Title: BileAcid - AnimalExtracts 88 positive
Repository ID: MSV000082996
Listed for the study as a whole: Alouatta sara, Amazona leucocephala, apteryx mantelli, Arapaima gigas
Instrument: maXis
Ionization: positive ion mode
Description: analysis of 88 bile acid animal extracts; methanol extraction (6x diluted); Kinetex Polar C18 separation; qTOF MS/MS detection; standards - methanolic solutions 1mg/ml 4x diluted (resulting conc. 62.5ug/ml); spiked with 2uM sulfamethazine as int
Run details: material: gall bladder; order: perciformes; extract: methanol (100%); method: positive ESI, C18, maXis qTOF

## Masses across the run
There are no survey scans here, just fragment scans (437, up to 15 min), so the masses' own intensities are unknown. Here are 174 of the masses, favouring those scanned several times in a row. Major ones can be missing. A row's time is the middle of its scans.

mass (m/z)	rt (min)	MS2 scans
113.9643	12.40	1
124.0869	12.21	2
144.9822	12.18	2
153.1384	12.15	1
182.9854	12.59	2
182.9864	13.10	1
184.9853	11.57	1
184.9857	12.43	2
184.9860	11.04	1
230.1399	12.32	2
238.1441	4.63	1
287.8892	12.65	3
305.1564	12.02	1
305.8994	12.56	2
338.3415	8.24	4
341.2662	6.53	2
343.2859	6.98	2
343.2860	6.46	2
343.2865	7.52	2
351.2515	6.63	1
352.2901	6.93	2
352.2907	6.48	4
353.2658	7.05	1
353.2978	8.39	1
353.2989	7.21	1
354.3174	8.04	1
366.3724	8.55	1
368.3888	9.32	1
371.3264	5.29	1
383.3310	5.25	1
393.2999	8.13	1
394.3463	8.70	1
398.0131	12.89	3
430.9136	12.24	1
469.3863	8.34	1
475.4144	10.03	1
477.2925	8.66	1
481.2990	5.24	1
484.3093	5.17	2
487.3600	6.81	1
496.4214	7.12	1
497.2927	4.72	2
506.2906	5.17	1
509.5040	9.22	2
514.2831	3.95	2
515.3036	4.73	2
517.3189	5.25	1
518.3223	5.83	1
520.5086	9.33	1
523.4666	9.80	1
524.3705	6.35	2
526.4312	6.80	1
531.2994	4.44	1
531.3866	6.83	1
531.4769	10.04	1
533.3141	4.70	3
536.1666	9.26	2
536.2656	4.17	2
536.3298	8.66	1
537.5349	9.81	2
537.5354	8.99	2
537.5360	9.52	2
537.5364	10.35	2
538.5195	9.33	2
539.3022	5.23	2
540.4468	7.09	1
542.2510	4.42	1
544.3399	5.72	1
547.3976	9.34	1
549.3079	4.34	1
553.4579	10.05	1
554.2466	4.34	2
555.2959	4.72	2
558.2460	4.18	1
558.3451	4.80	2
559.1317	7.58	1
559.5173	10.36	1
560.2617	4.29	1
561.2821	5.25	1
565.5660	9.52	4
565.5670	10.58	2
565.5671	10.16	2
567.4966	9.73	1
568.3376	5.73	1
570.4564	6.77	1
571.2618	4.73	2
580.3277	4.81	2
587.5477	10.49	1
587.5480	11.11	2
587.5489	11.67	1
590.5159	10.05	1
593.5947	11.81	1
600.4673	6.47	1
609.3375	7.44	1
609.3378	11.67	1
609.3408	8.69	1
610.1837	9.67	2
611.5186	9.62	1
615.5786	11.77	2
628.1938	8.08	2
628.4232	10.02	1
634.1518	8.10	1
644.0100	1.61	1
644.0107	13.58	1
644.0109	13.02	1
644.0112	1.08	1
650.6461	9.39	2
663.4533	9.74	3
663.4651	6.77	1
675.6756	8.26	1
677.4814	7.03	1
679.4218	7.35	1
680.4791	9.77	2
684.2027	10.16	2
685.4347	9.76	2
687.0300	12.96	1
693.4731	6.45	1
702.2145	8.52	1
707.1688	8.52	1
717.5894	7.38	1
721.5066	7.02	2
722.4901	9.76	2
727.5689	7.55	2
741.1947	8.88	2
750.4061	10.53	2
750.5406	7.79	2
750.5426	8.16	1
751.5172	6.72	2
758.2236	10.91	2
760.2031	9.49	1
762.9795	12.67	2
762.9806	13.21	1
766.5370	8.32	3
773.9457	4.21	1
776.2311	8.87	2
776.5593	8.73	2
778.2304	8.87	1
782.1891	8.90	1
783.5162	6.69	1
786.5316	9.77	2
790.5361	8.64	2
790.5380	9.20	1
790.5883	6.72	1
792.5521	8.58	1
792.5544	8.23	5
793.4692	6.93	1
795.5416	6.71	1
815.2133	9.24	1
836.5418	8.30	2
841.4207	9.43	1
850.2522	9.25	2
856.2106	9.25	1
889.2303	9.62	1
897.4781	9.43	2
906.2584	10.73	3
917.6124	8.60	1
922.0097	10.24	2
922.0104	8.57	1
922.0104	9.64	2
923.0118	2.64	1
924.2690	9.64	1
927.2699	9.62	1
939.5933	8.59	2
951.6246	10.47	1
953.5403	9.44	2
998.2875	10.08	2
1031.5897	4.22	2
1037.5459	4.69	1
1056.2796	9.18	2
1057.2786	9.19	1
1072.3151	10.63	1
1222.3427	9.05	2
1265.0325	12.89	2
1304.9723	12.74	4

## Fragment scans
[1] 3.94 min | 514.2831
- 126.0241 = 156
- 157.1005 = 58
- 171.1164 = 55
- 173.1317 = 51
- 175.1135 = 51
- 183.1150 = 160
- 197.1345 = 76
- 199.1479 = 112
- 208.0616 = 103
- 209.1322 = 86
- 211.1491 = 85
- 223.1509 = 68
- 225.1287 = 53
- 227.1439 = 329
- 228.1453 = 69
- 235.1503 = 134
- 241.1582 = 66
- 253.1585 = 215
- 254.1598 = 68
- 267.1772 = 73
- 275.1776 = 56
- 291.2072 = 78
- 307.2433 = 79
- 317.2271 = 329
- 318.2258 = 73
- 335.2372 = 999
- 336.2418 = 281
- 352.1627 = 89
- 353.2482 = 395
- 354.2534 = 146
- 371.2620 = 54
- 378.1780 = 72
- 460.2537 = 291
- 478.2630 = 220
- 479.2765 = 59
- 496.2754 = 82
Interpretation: Tentatively 7-oxo-taurodeoxycholate, CC(CCC(=O)NCCS(=O)(=O)O)C1CCC2C3C(=O)CC4CC(O)CCC4(C)C3CC(O)C12C (C26H43NO7S, [M+H]+). Confidence 0.69. Class: Steroids and steroid derivatives.
Ranked candidates for C26H43NO7S [M+H]+:
  7-oxo-taurodeoxycholate, CC(CCC(=O)NCCS(=O)(=O)O)C1CCC2C3C(=O)CC4CC(O)CCC4(C)C3CC(O)C12C, p=69%
  other, p=31%
Fragment ions:
  m/z 157.1005 C12H13+
  m/z 171.1164 C13H15+
  m/z 173.1317 C13H17+
  m/z 199.1479 C15H19+
  m/z 209.1322 C16H17+
  m/z 211.1491 C16H19+
  m/z 223.1509 C14H23S+
  m/z 227.1439 C16H19O+
  m/z 241.1582 C17H21O+
  m/z 253.1585 C18H21O+
  m/z 267.1772 C16H27OS+
  m/z 317.2271 C24H29+
  m/z 318.2258 C20H32NS+
  m/z 335.2372 C24H31O+
  m/z 353.2482 C24H33O2+
  m/z 371.2620 C21H39O3S+
  m/z 478.2630 C26H40NO5S+

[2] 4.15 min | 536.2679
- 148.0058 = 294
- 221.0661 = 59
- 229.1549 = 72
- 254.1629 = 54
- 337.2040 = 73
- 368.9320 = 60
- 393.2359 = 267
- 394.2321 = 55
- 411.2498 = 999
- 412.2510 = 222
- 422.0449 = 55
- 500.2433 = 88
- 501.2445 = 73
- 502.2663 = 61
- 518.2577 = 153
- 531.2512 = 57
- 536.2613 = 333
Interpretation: Likely CC(CCC(=O)NCCS(=O)(=O)O)C1CCC2C3C(O)CC4CC(=O)CCC4(C)C3CC(O)C12C or a close isomer (C26H43NO7S, [M+Na]+). Confidence 0.76. Class: Steroids and steroid derivatives.
Ranked candidates for C26H43NO7S [M+Na]+:
  CC(CCC(=O)NCCS(=O)(=O)O)C1CCC2C3C(O)CC4CC(=O)CCC4(C)C3CC(O)C12C, p=28%
  other, p=72%
Fragment ions:
  m/z 148.0058 C4H6NO3S+
  m/z 221.0661 C8H13O7+
  m/z 337.2040 C16H33O5S+
  m/z 411.2498 C24H36NaO4+
  m/z 536.2613 C26H43NNaO7S+ (precursor)

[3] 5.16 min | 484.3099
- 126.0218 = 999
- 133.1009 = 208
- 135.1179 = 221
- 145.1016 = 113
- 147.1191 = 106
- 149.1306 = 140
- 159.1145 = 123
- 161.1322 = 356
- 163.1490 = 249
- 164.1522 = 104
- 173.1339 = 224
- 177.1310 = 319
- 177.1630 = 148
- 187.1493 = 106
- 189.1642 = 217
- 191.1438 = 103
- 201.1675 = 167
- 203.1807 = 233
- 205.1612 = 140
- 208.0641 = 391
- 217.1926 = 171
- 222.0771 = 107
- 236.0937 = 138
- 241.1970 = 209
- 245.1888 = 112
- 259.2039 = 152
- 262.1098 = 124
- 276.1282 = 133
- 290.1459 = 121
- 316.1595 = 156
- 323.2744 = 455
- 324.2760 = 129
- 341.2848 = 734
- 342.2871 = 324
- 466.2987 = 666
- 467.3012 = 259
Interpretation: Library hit: Taurolithocholic acid; C26H45NO5S; [M+H]+; CC(CCC(=O)NCCS(=O)(=O)O)C1CCC2C3CCC4CC(O)CCC4(C)C3CCC12C. A positional isomer or stereoisomer could give the same spectrum. Belongs to Lipids and lipid-like molecules / Steroids and steroid derivatives.
Fragment ions:
  m/z 126.0218 C2H8NO3S+
  m/z 133.1009 C10H13+
  m/z 161.1322 C12H17+
  m/z 163.1490 C12H19+
  m/z 177.1310 C9H21OS+
  m/z 177.1630 C13H21+
  m/z 189.1642 C14H21+
  m/z 191.1438 C13H19O+
  m/z 201.1675 C12H25S+
  m/z 205.1612 C11H25OS+
  m/z 208.0641 C7H14NO4S+
  m/z 222.0771 C11H12NO4+
  m/z 323.2744 C24H35+
  m/z 341.2848 C24H37O+
  m/z 466.2987 C26H44NO4S+

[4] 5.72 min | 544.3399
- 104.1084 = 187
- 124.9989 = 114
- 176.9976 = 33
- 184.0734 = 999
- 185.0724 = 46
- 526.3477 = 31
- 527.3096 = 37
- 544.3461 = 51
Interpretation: Lipid: LPC 20:4 (C28H50NO7P, [M+H]+).
Fragment ions:
  m/z 124.9989 C2H6O4P+
  m/z 184.0734 C5H15NO4P+
  m/z 544.3461 C28H51NO7P+ (precursor)

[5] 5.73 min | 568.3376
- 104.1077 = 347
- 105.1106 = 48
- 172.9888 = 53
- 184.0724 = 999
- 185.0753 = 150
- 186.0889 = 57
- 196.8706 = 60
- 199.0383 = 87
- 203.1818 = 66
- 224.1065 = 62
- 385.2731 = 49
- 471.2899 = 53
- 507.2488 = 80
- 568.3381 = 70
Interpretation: lysophosphatidylcholine; LPC 22:6; C30H50NO7P; [M+H]+.
Fragment ions:
  m/z 104.1077 C5H14NO+
  m/z 184.0724 C5H15NO4P+
  m/z 186.0889 C5H17NO4P+
  m/z 199.0383 C12H7O3+
  m/z 224.1065 C15H14NO+
  m/z 385.2731 C25H37O3+
  m/z 568.3381 C30H51NO7P+ (precursor)

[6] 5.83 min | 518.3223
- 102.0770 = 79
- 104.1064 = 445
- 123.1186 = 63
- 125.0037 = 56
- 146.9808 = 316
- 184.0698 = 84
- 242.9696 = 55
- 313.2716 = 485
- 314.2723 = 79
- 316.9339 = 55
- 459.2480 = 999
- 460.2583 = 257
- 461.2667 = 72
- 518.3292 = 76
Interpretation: Lipid LPC 16:0 (C24H50NO7P, [M+Na]+); chains and positions are not fixed. Confidence 0.95.
Fragment ions:
  m/z 104.1064 C5H14NO+
  m/z 459.2480 C21H41NaO7P+

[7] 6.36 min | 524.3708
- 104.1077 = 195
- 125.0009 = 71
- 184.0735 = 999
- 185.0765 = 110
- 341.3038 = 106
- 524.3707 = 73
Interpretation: Fragments are those of a lysophosphatidylcholine. Mass fits LPC 18:0, C26H54NO7P, as [M+H]+. The spectrum gives chain length, not branching or attachment site.
Fragment ions:
  m/z 104.1077 C5H14NO+
  m/z 184.0735 C5H15NO4P+
  m/z 524.3707 C26H55NO7P+ (precursor)

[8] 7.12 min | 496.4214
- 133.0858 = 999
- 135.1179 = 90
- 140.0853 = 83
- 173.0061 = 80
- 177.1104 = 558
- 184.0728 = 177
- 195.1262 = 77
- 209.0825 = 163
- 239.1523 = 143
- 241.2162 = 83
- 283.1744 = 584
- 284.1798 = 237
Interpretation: [M+NH4]+ of C26H54O7; a weak lead is 3,6,9,12,15,18-Hexaoxadotriacontan-1-ol, CCCCCCCCCCCCCCOCCOCCOCCOCCOCCOCCO or something close to it. Confidence 0.50. Class: Organooxygen compounds.
Ranked candidates for C26H54O7 [M+NH4]+:
  3,6,9,12,15,18-Hexaoxadotriacontan-1-ol, CCCCCCCCCCCCCCOCCOCCOCCOCCOCCOCCO, p=43%
  CCCCCCCCCCCCC(C)OCCOCCOCCOCCOCCOCCO (in silico), p=7%
  other, p=50%
Fragment ions:
  m/z 135.1179 C10H15+
  m/z 241.2162 C15H29O2+
  m/z 283.1744 C12H27O7+

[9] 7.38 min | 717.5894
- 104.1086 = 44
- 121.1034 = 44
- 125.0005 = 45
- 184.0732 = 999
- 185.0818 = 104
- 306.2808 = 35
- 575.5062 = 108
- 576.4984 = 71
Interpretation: Lipid: SM 35:1;O2 (C40H81N2O6P, [M+H]+). Sum composition; the individual chains are not resolved.
Fragment ions:
  m/z 125.0005 C2H6O4P+
  m/z 184.0732 C5H15NO4P+

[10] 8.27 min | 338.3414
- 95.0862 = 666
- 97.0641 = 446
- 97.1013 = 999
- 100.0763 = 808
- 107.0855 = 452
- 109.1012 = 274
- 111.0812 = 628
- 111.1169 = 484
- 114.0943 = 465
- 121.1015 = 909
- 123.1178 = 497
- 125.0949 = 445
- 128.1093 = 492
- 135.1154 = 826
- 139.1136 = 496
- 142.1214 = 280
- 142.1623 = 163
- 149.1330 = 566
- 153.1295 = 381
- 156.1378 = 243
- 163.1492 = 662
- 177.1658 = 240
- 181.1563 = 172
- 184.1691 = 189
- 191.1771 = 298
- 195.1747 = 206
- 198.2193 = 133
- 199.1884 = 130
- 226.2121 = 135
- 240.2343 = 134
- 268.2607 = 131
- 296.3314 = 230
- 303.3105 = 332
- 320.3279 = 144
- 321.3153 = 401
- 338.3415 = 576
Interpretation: Likely formula C22H43NO ([M+H]+, ion C22H44NO+). Confidence 0.96. Class: Fatty Acyls.
Fragment ions:
  m/z 95.0862 C7H11+
  m/z 97.0641 C6H9O+
  m/z 97.1013 C7H13+
  m/z 100.0763 C5H10NO+
  m/z 107.0855 C8H11+
  m/z 109.1012 C8H13+
  m/z 111.0812 C7H11O+
  m/z 111.1169 C8H15+
  m/z 121.1015 C9H13+
  m/z 123.1178 C9H15+
  m/z 149.1330 C11H17+
  m/z 156.1378 C9H18NO+
  m/z 163.1492 C12H19+
  m/z 184.1691 C11H22NO+
  m/z 195.1747 C13H23O+
  m/z 296.3314 C20H42N+
  m/z 321.3153 C22H41O+
  m/z 338.3415 C22H44NO+ (precursor)

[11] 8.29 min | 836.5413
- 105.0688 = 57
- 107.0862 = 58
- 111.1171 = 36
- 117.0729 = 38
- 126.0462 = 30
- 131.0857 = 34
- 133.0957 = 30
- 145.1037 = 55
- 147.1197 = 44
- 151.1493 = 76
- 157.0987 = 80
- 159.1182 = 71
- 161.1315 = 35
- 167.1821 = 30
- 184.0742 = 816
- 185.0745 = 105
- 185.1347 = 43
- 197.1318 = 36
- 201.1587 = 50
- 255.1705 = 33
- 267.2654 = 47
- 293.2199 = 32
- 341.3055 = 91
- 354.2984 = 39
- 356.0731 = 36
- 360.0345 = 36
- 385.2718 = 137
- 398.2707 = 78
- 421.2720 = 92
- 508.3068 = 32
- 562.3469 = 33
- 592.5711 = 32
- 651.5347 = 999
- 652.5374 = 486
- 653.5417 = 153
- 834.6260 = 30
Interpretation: [M+H]+ of PS 40:6, C46H78NO10P (rule-based lipid annotation).
Fragment ions:
  m/z 107.0862 C8H11+
  m/z 341.3055 C21H41O3+
  m/z 385.2718 C18H42O6P+
  m/z 421.2720 C21H42O6P+

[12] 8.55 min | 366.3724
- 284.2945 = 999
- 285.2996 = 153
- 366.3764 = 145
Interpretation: Likely N-cyclohexyloctadecanamide, CCCCCCCCCCCCCCCCCC(=O)NC1CCCCC1 or a close isomer (C24H47NO, [M+H]+). Confidence 0.77. Class: Fatty Acyls.
Fragment ions:
  m/z 284.2945 C18H38NO+
  m/z 366.3764 C24H48NO+ (precursor)

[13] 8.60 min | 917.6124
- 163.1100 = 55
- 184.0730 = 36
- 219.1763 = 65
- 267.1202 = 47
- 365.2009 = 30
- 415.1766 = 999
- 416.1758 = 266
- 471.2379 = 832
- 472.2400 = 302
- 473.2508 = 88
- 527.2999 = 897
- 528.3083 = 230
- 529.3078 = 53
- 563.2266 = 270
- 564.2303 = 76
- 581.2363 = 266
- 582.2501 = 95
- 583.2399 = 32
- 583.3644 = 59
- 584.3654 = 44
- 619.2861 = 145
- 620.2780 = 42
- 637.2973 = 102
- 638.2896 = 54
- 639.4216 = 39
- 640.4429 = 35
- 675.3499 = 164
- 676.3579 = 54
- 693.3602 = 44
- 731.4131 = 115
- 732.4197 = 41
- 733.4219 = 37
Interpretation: Tentatively CC(C)(C)c1cc(CCC(=O)OCC(CO)(COC(=O)CCc2cc(C(C)(C)C)c(O)c(C(C)(C)C)c2)COC(=O)CCc2cc(C(C)(C)C)c(O)c(C(C)(C)C)c2)cc(C(C)(C)C)c1O (C56H84O10, [M+H]+). A better scan would help confirm this. Confidence 0.68.
Ranked candidates for C56H84O10 [M+H]+:
  CC(C)(C)c1cc(CCC(=O)OCC(CO)(COC(=O)CCc2cc(C(C)(C)C)c(O)c(C(C)(C)C)c2)COC(=O)CCc2cc(C(C)(C)C)c(O)c(C(C)(C)C)c2)cc(C(C)(C)C)c1O, p=68%
  other, p=32%
Fragment ions:
  m/z 415.1766 C23H27O7+
  m/z 416.1758 C30H24O2+•
  m/z 471.2379 C27H35O7+
  m/z 527.2999 C31H43O7+
  m/z 528.3083 C31H44O7+•
  m/z 563.2266 C32H35O9+
  m/z 581.2363 C32H37O10+
  m/z 583.3644 C35H51O7+
  m/z 731.4131 C44H59O9+

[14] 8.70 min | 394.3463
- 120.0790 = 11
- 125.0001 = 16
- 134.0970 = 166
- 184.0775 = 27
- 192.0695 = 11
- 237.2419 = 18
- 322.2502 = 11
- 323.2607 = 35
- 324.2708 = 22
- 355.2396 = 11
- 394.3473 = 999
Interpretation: Tentatively DODPA, CC(C)(C)CC(C)(C)c1ccc(Nc2ccc(C(C)(C)CC(C)(C)C)cc2)cc1 (C28H43N, [M+H]+). Confidence 0.53. Class: Benzene and substituted derivatives. A better scan would help confirm this.
Ranked candidates for C28H43N [M+H]+:
  DODPA, CC(C)(C)CC(C)(C)c1ccc(Nc2ccc(C(C)(C)CC(C)(C)C)cc2)cc1, p=53%
  CCC(C)(C)C(C)(C)c1ccc(Nc2ccc(C(C)(C)C(C)(C)CC)cc2)cc1, p=4%
  CCCCCC(C)(C)c1ccc(Nc2ccc(C(C)(C)CCCCC)cc2)cc1, p=3%
  other, p=40%
Fragment ions:
  m/z 134.0970 C9H12N+
  m/z 323.2607 C23H33N+•
  m/z 394.3473 C28H44N+ (precursor)

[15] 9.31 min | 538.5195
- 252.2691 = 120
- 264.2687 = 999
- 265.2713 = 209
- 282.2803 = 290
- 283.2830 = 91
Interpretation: Lipid: Cer 18:1;O2/16:0 (C34H67NO3, [M+H]+).
Fragment ions:
  m/z 252.2691 C17H34N+
  m/z 264.2687 C18H34N+
  m/z 282.2803 C18H36NO+

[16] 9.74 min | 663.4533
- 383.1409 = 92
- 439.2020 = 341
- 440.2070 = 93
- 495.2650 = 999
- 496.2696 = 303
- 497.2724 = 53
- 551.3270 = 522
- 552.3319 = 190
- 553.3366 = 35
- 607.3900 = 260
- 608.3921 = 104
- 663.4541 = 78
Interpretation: C42H63O4P, seen as [M+H]+. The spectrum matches Tris(2,4-di-tert-butylphenyl)phosphate, CC(C)(C)c1ccc(OP(=O)(Oc2ccc(C(C)(C)C)cc2C(C)(C)C)Oc2ccc(C(C)(C)C)cc2C(C)(C)C)c(C(C)(C)C)c1 (MSI level 2). Regioisomers cannot be ruled out by MS2. Belongs to Organic acids and derivatives / Organic phosphoric acids and derivatives.
Fragment ions:
  m/z 383.1409 C22H24O4P+
  m/z 439.2020 C26H32O4P+
  m/z 495.2650 C30H40O4P+
  m/z 551.3270 C34H48O4P+
  m/z 607.3900 C38H56O4P+
  m/z 663.4541 C42H64O4P+ (precursor)

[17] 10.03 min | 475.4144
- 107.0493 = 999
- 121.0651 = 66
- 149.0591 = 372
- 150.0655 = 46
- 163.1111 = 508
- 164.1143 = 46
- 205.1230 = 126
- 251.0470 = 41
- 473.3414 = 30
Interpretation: [M+H]+ of C31H54O3; a weak lead is octadecyl 3-(3-tert-butyl-4-hydroxyphenyl)propanoate, CCCCCCCCCCCCCCCCCCOC(=O)CCc1ccc(O)c(C(C)(C)C)c1 or something close to it. Confidence 0.69. Class: Fatty Acyls.
Fragment ions:
  m/z 107.0493 C7H7O+
  m/z 121.0651 C8H9O+
  m/z 149.0591 C9H9O2+
  m/z 163.1111 C11H15O+
  m/z 205.1230 C13H17O2+

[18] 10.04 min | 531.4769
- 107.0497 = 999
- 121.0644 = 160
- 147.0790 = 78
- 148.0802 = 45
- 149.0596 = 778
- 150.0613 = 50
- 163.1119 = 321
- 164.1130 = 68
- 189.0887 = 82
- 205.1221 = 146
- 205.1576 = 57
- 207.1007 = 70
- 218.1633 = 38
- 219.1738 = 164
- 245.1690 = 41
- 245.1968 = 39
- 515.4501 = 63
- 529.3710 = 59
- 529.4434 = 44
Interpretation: Likely Irganox 1076, CCCCCCCCCCCCCCCCCCOC(=O)CCc1cc(C(C)(C)C)c(O)c(C(C)(C)C)c1 or a close isomer (C35H62O3, [M+H]+). Confidence 0.79. Class: Fatty Acyls.
Fragment ions:
  m/z 107.0497 C7H7O+
  m/z 121.0644 C8H9O+
  m/z 149.0596 C9H9O2+
  m/z 163.1119 C11H15O+
  m/z 205.1221 C13H17O2+
  m/z 207.1007 C12H15O3+
  m/z 219.1738 C15H23O+

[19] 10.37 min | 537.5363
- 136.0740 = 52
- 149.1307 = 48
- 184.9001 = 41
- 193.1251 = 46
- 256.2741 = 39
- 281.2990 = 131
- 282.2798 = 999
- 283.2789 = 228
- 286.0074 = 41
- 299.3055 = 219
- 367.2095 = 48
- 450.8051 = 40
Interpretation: [M+H]+ of C34H68N2O2; a weak lead is N-[2-(hexadecanoylamino)ethyl]hexadecanamide, CCCCCCCCCCCCCCCC(=O)NCCNC(=O)CCCCCCCCCCCCCCC or something close to it. A better scan would help confirm this. Confidence 0.54.
Fragment ions:
  m/z 282.2798 C18H36NO+
  m/z 299.3055 C18H39N2O+

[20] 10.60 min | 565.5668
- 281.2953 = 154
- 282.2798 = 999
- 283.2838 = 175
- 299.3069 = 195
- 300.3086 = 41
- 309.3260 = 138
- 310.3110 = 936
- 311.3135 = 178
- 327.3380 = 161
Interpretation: Likely N-[2-(hexadecanoylamino)ethyl]octadecanamide, CCCCCCCCCCCCCCCCCC(=O)NCCNC(=O)CCCCCCCCCCCCCCC or a close isomer (C36H72N2O2, [M+H]+). Confidence 0.73. Class: Fatty Acyls.
Fragment ions:
  m/z 281.2953 C18H37N2+
  m/z 282.2798 C18H36NO+
  m/z 299.3069 C18H39N2O+
  m/z 309.3260 C20H41N2+
  m/z 310.3110 C20H40NO+
  m/z 327.3380 C20H43N2O+

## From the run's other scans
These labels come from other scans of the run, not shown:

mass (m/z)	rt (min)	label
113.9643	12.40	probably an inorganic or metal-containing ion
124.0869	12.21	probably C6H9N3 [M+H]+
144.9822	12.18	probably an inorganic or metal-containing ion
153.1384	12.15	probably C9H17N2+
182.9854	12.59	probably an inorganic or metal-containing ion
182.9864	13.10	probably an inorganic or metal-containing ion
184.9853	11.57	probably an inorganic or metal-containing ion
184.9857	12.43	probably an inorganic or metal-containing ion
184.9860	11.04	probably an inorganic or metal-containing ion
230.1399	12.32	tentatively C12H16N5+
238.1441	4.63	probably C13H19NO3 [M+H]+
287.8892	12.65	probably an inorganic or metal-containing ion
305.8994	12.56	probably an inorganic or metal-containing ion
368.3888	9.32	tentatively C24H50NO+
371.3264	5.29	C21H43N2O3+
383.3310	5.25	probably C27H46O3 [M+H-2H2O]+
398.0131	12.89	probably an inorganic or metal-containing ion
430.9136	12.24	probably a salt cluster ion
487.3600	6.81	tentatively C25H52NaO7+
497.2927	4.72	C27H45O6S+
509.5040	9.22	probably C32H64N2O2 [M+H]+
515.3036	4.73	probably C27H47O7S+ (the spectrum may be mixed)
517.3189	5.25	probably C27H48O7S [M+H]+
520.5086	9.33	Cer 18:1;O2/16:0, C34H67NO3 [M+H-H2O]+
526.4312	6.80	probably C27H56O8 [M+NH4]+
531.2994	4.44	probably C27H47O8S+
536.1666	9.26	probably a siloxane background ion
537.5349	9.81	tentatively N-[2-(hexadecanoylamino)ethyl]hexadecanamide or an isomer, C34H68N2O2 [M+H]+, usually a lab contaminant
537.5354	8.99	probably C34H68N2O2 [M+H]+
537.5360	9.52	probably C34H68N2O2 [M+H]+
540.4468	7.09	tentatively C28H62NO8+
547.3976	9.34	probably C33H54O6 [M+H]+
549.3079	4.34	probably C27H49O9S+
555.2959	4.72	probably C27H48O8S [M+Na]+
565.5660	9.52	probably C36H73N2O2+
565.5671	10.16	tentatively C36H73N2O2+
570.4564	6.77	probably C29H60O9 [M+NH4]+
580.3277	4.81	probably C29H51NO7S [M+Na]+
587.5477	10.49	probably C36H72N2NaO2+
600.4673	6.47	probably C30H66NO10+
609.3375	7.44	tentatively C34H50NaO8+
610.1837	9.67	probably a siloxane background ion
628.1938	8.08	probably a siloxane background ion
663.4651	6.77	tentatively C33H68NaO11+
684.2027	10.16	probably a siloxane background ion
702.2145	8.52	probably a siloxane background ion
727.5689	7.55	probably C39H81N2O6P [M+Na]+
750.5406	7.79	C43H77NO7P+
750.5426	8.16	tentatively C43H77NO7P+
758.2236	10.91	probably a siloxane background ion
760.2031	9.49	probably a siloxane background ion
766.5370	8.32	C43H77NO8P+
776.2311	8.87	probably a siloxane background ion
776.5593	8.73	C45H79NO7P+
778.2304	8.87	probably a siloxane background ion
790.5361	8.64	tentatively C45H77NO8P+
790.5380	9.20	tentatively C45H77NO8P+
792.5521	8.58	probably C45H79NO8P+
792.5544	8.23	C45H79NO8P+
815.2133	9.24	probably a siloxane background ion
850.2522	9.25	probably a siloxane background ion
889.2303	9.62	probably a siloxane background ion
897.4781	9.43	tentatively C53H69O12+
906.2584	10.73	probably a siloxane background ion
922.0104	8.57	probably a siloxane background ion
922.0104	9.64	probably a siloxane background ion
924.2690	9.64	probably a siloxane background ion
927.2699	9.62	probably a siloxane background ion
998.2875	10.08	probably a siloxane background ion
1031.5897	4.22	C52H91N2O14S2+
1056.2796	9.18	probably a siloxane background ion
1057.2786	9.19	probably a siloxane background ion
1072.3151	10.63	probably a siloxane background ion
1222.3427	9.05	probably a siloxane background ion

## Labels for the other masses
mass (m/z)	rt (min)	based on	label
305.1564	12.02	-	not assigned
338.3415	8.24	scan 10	probably C22H43NO [M+H]+
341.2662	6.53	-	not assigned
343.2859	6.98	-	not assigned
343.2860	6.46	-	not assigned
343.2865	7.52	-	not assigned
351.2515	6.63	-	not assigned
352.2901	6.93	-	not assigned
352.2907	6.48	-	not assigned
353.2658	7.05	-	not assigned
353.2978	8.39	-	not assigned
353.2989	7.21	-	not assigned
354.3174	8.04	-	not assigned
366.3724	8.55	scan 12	likely N-cyclohexyloctadecanamide or an isomer, C24H47NO [M+H]+, usually a lab contaminant
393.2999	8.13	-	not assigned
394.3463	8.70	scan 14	tentatively DODPA, C28H43N [M+H]+, usually a lab contaminant
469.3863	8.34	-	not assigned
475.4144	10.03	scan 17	tentatively octadecyl 3-(3-tert-butyl-4-hydroxyphenyl)propanoate or an isomer, C31H54O3 [M+H]+, usually a lab contaminant
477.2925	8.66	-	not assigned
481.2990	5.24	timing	probably [M+H-2H2O]+ of the molecule that gives 517.3189 (C27H48O7S)
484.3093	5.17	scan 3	putatively Taurolithocholic acid, C26H45NO5S [M+H]+
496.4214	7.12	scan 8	tentatively 3,6,9,12,15,18-Hexaoxadotriacontan-1-ol or an isomer, C26H54O7 [M+NH4]+, usually a lab contaminant
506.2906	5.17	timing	probably [M+Na]+ of the molecule that gives 484.3093 (putatively Taurolithocholic acid)
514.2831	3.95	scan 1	tentatively 7-oxo-taurodeoxycholate, C26H43NO7S [M+H]+
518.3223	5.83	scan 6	LPC 16:0, C24H50NO7P [M+Na]+
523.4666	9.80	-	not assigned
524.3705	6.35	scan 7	LPC 18:0, C26H54NO7P [M+H]+
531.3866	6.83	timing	probably [M+Na]+ of the molecule that gives 526.4312 (C27H56O8)
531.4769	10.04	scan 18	likely Irganox 1076 or an isomer, C35H62O3 [M+H]+, usually a lab contaminant
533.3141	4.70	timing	probably [M+H]+ of the molecule that gives 555.2959 (C27H48O8S)
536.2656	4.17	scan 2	likely CC(CCC(=O)NCCS(=O)(=O)O)C1CCC2C3C(O)CC4CC(=O)CCC4(C)C3CC(O)C12C or an isomer, C26H43NO7S [M+Na]+
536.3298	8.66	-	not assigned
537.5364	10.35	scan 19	tentatively N-[2-(hexadecanoylamino)ethyl]hexadecanamide or an isomer, C34H68N2O2 [M+H]+, usually a lab contaminant
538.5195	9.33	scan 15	Cer 18:1;O2/16:0, C34H67NO3 [M+H]+
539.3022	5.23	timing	probably [M+Na]+ of the molecule that gives 517.3189 (C27H48O7S)
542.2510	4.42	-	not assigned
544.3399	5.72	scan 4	LPC 20:4, C28H50NO7P [M+H]+
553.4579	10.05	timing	probably [M+Na]+ of the molecule that gives 531.4769 (likely Irganox 1076 or an isomer), usually a lab contaminant
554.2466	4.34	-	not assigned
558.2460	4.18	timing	probably [M+2Na-H]+ of the molecule that gives 536.2656 (C26H43NO7S)
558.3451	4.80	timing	probably [M+H]+ of the molecule that gives 580.3277 (C29H51NO7S)
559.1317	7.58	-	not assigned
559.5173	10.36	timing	probably [M+Na]+ of the molecule that gives 537.5364 (tentatively N-[2-(hexadecanoylamino)ethyl]hexadecanamide or an isomer), usually a lab contaminant
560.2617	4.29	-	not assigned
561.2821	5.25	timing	probably [M+2Na-H]+ of the molecule that gives 517.3189 (C27H48O7S)
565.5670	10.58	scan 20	likely N-[2-(hexadecanoylamino)ethyl]octadecanamide or an isomer, C36H72N2O2 [M+H]+, usually a lab contaminant
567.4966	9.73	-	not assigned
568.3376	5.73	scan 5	LPC 22:6, C30H50NO7P [M+H]+
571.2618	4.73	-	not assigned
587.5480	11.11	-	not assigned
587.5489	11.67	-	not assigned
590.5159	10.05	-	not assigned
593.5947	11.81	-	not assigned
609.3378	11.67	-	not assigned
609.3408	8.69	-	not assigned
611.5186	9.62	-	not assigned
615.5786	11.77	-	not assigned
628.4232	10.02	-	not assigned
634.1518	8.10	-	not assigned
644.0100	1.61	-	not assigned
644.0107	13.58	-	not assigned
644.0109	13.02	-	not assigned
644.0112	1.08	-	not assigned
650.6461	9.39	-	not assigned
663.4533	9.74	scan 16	putatively Tris(2,4-di-tert-butylphenyl)phosphate, C42H63O4P [M+H]+, usually a lab contaminant
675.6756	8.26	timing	probably [2M+H]+ of the molecule that gives 338.3415 (C22H43NO)
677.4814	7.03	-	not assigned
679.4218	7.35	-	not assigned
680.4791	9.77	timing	probably [M+NH4]+ of the molecule that gives 663.4533 (putatively Tris(2,4-di-tert-butylphenyl)phosphate), usually a lab contaminant
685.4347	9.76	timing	probably [M+Na]+ of the molecule that gives 663.4533 (putatively Tris(2,4-di-tert-butylphenyl)phosphate), usually a lab contaminant
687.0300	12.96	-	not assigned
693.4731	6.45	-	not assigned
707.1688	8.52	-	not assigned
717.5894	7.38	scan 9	SM 35:1;O2, C40H81N2O6P [M+H]+
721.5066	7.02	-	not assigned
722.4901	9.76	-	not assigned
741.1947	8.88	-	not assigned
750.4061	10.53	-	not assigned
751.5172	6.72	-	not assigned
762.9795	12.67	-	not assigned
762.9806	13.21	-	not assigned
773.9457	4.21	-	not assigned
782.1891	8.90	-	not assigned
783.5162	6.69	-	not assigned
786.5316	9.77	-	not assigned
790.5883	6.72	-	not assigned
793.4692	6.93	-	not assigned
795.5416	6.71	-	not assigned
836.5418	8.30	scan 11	PS 40:6, C46H78NO10P [M+H]+
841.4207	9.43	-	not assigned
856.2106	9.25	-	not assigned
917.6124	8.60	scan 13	tentatively CC(C)(C)c1cc(CCC(=O)OCC(CO)(COC(=O)CCc2cc(C(C)(C)C)c(O)c(C(C)(C)C)c2)COC(=O)CCc2cc(C(C)(C)C)c(O)c(C(C)(C)C)c2)cc(C(C)(C)C)c1O, C56H84O10 [M+H]+, usually a lab contaminant
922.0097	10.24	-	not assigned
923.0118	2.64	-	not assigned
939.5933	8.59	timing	probably [M+Na]+ of the molecule that gives 917.6124 (C56H84O10), usually a lab contaminant
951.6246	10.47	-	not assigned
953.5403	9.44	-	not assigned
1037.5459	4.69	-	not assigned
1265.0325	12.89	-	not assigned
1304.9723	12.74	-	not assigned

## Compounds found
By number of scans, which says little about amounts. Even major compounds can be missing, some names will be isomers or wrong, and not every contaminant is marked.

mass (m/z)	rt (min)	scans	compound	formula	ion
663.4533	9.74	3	putatively Tris(2,4-di-tert-butylphenyl)phosphate, usually a lab contaminant	C42H63O4P	[M+H]+
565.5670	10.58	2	likely N-[2-(hexadecanoylamino)ethyl]octadecanamide or an isomer, usually a lab contaminant	C36H72N2O2	[M+H]+
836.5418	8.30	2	PS 40:6	C46H78NO10P	[M+H]+
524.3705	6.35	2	LPC 18:0	C26H54NO7P	[M+H]+
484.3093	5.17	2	putatively Taurolithocholic acid	C26H45NO5S	[M+H]+
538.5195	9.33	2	Cer 18:1;O2/16:0	C34H67NO3	[M+H]+
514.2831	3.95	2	tentatively 7-oxo-taurodeoxycholate	C26H43NO7S	[M+H]+
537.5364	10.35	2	tentatively N-[2-(hexadecanoylamino)ethyl]hexadecanamide or an isomer, usually a lab contaminant	C34H68N2O2	[M+H]+
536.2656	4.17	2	likely CC(CCC(=O)NCCS(=O)(=O)O)C1CCC2C3C(O)CC4CC(=O)CCC4(C)C3CC(O)C12C or an isomer	C26H43NO7S	[M+Na]+
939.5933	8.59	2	tentatively CC(C)(C)c1cc(CCC(=O)OCC(CO)(COC(=O)CCc2cc(C(C)(C)C)c(O)c(C(C)(C)C)c2)COC(=O)CCc2cc(C(C)(C)C)c(O)c(C(C)(C)C)c2)cc(C(C)(C)C)c1O, usually a lab contaminant	C56H84O10	probably [M+Na]+
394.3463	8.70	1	tentatively DODPA, usually a lab contaminant	C28H43N	[M+H]+
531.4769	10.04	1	likely Irganox 1076 or an isomer, usually a lab contaminant	C35H62O3	[M+H]+
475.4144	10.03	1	tentatively octadecyl 3-(3-tert-butyl-4-hydroxyphenyl)propanoate or an isomer, usually a lab contaminant	C31H54O3	[M+H]+
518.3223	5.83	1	LPC 16:0	C24H50NO7P	[M+Na]+
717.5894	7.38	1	SM 35:1;O2	C40H81N2O6P	[M+H]+
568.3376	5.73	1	LPC 22:6	C30H50NO7P	[M+H]+
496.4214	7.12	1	tentatively 3,6,9,12,15,18-Hexaoxadotriacontan-1-ol or an isomer, usually a lab contaminant	C26H54O7	[M+NH4]+
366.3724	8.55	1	likely N-cyclohexyloctadecanamide or an isomer, usually a lab contaminant	C24H47NO	[M+H]+
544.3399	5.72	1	LPC 20:4	C28H50NO7P	[M+H]+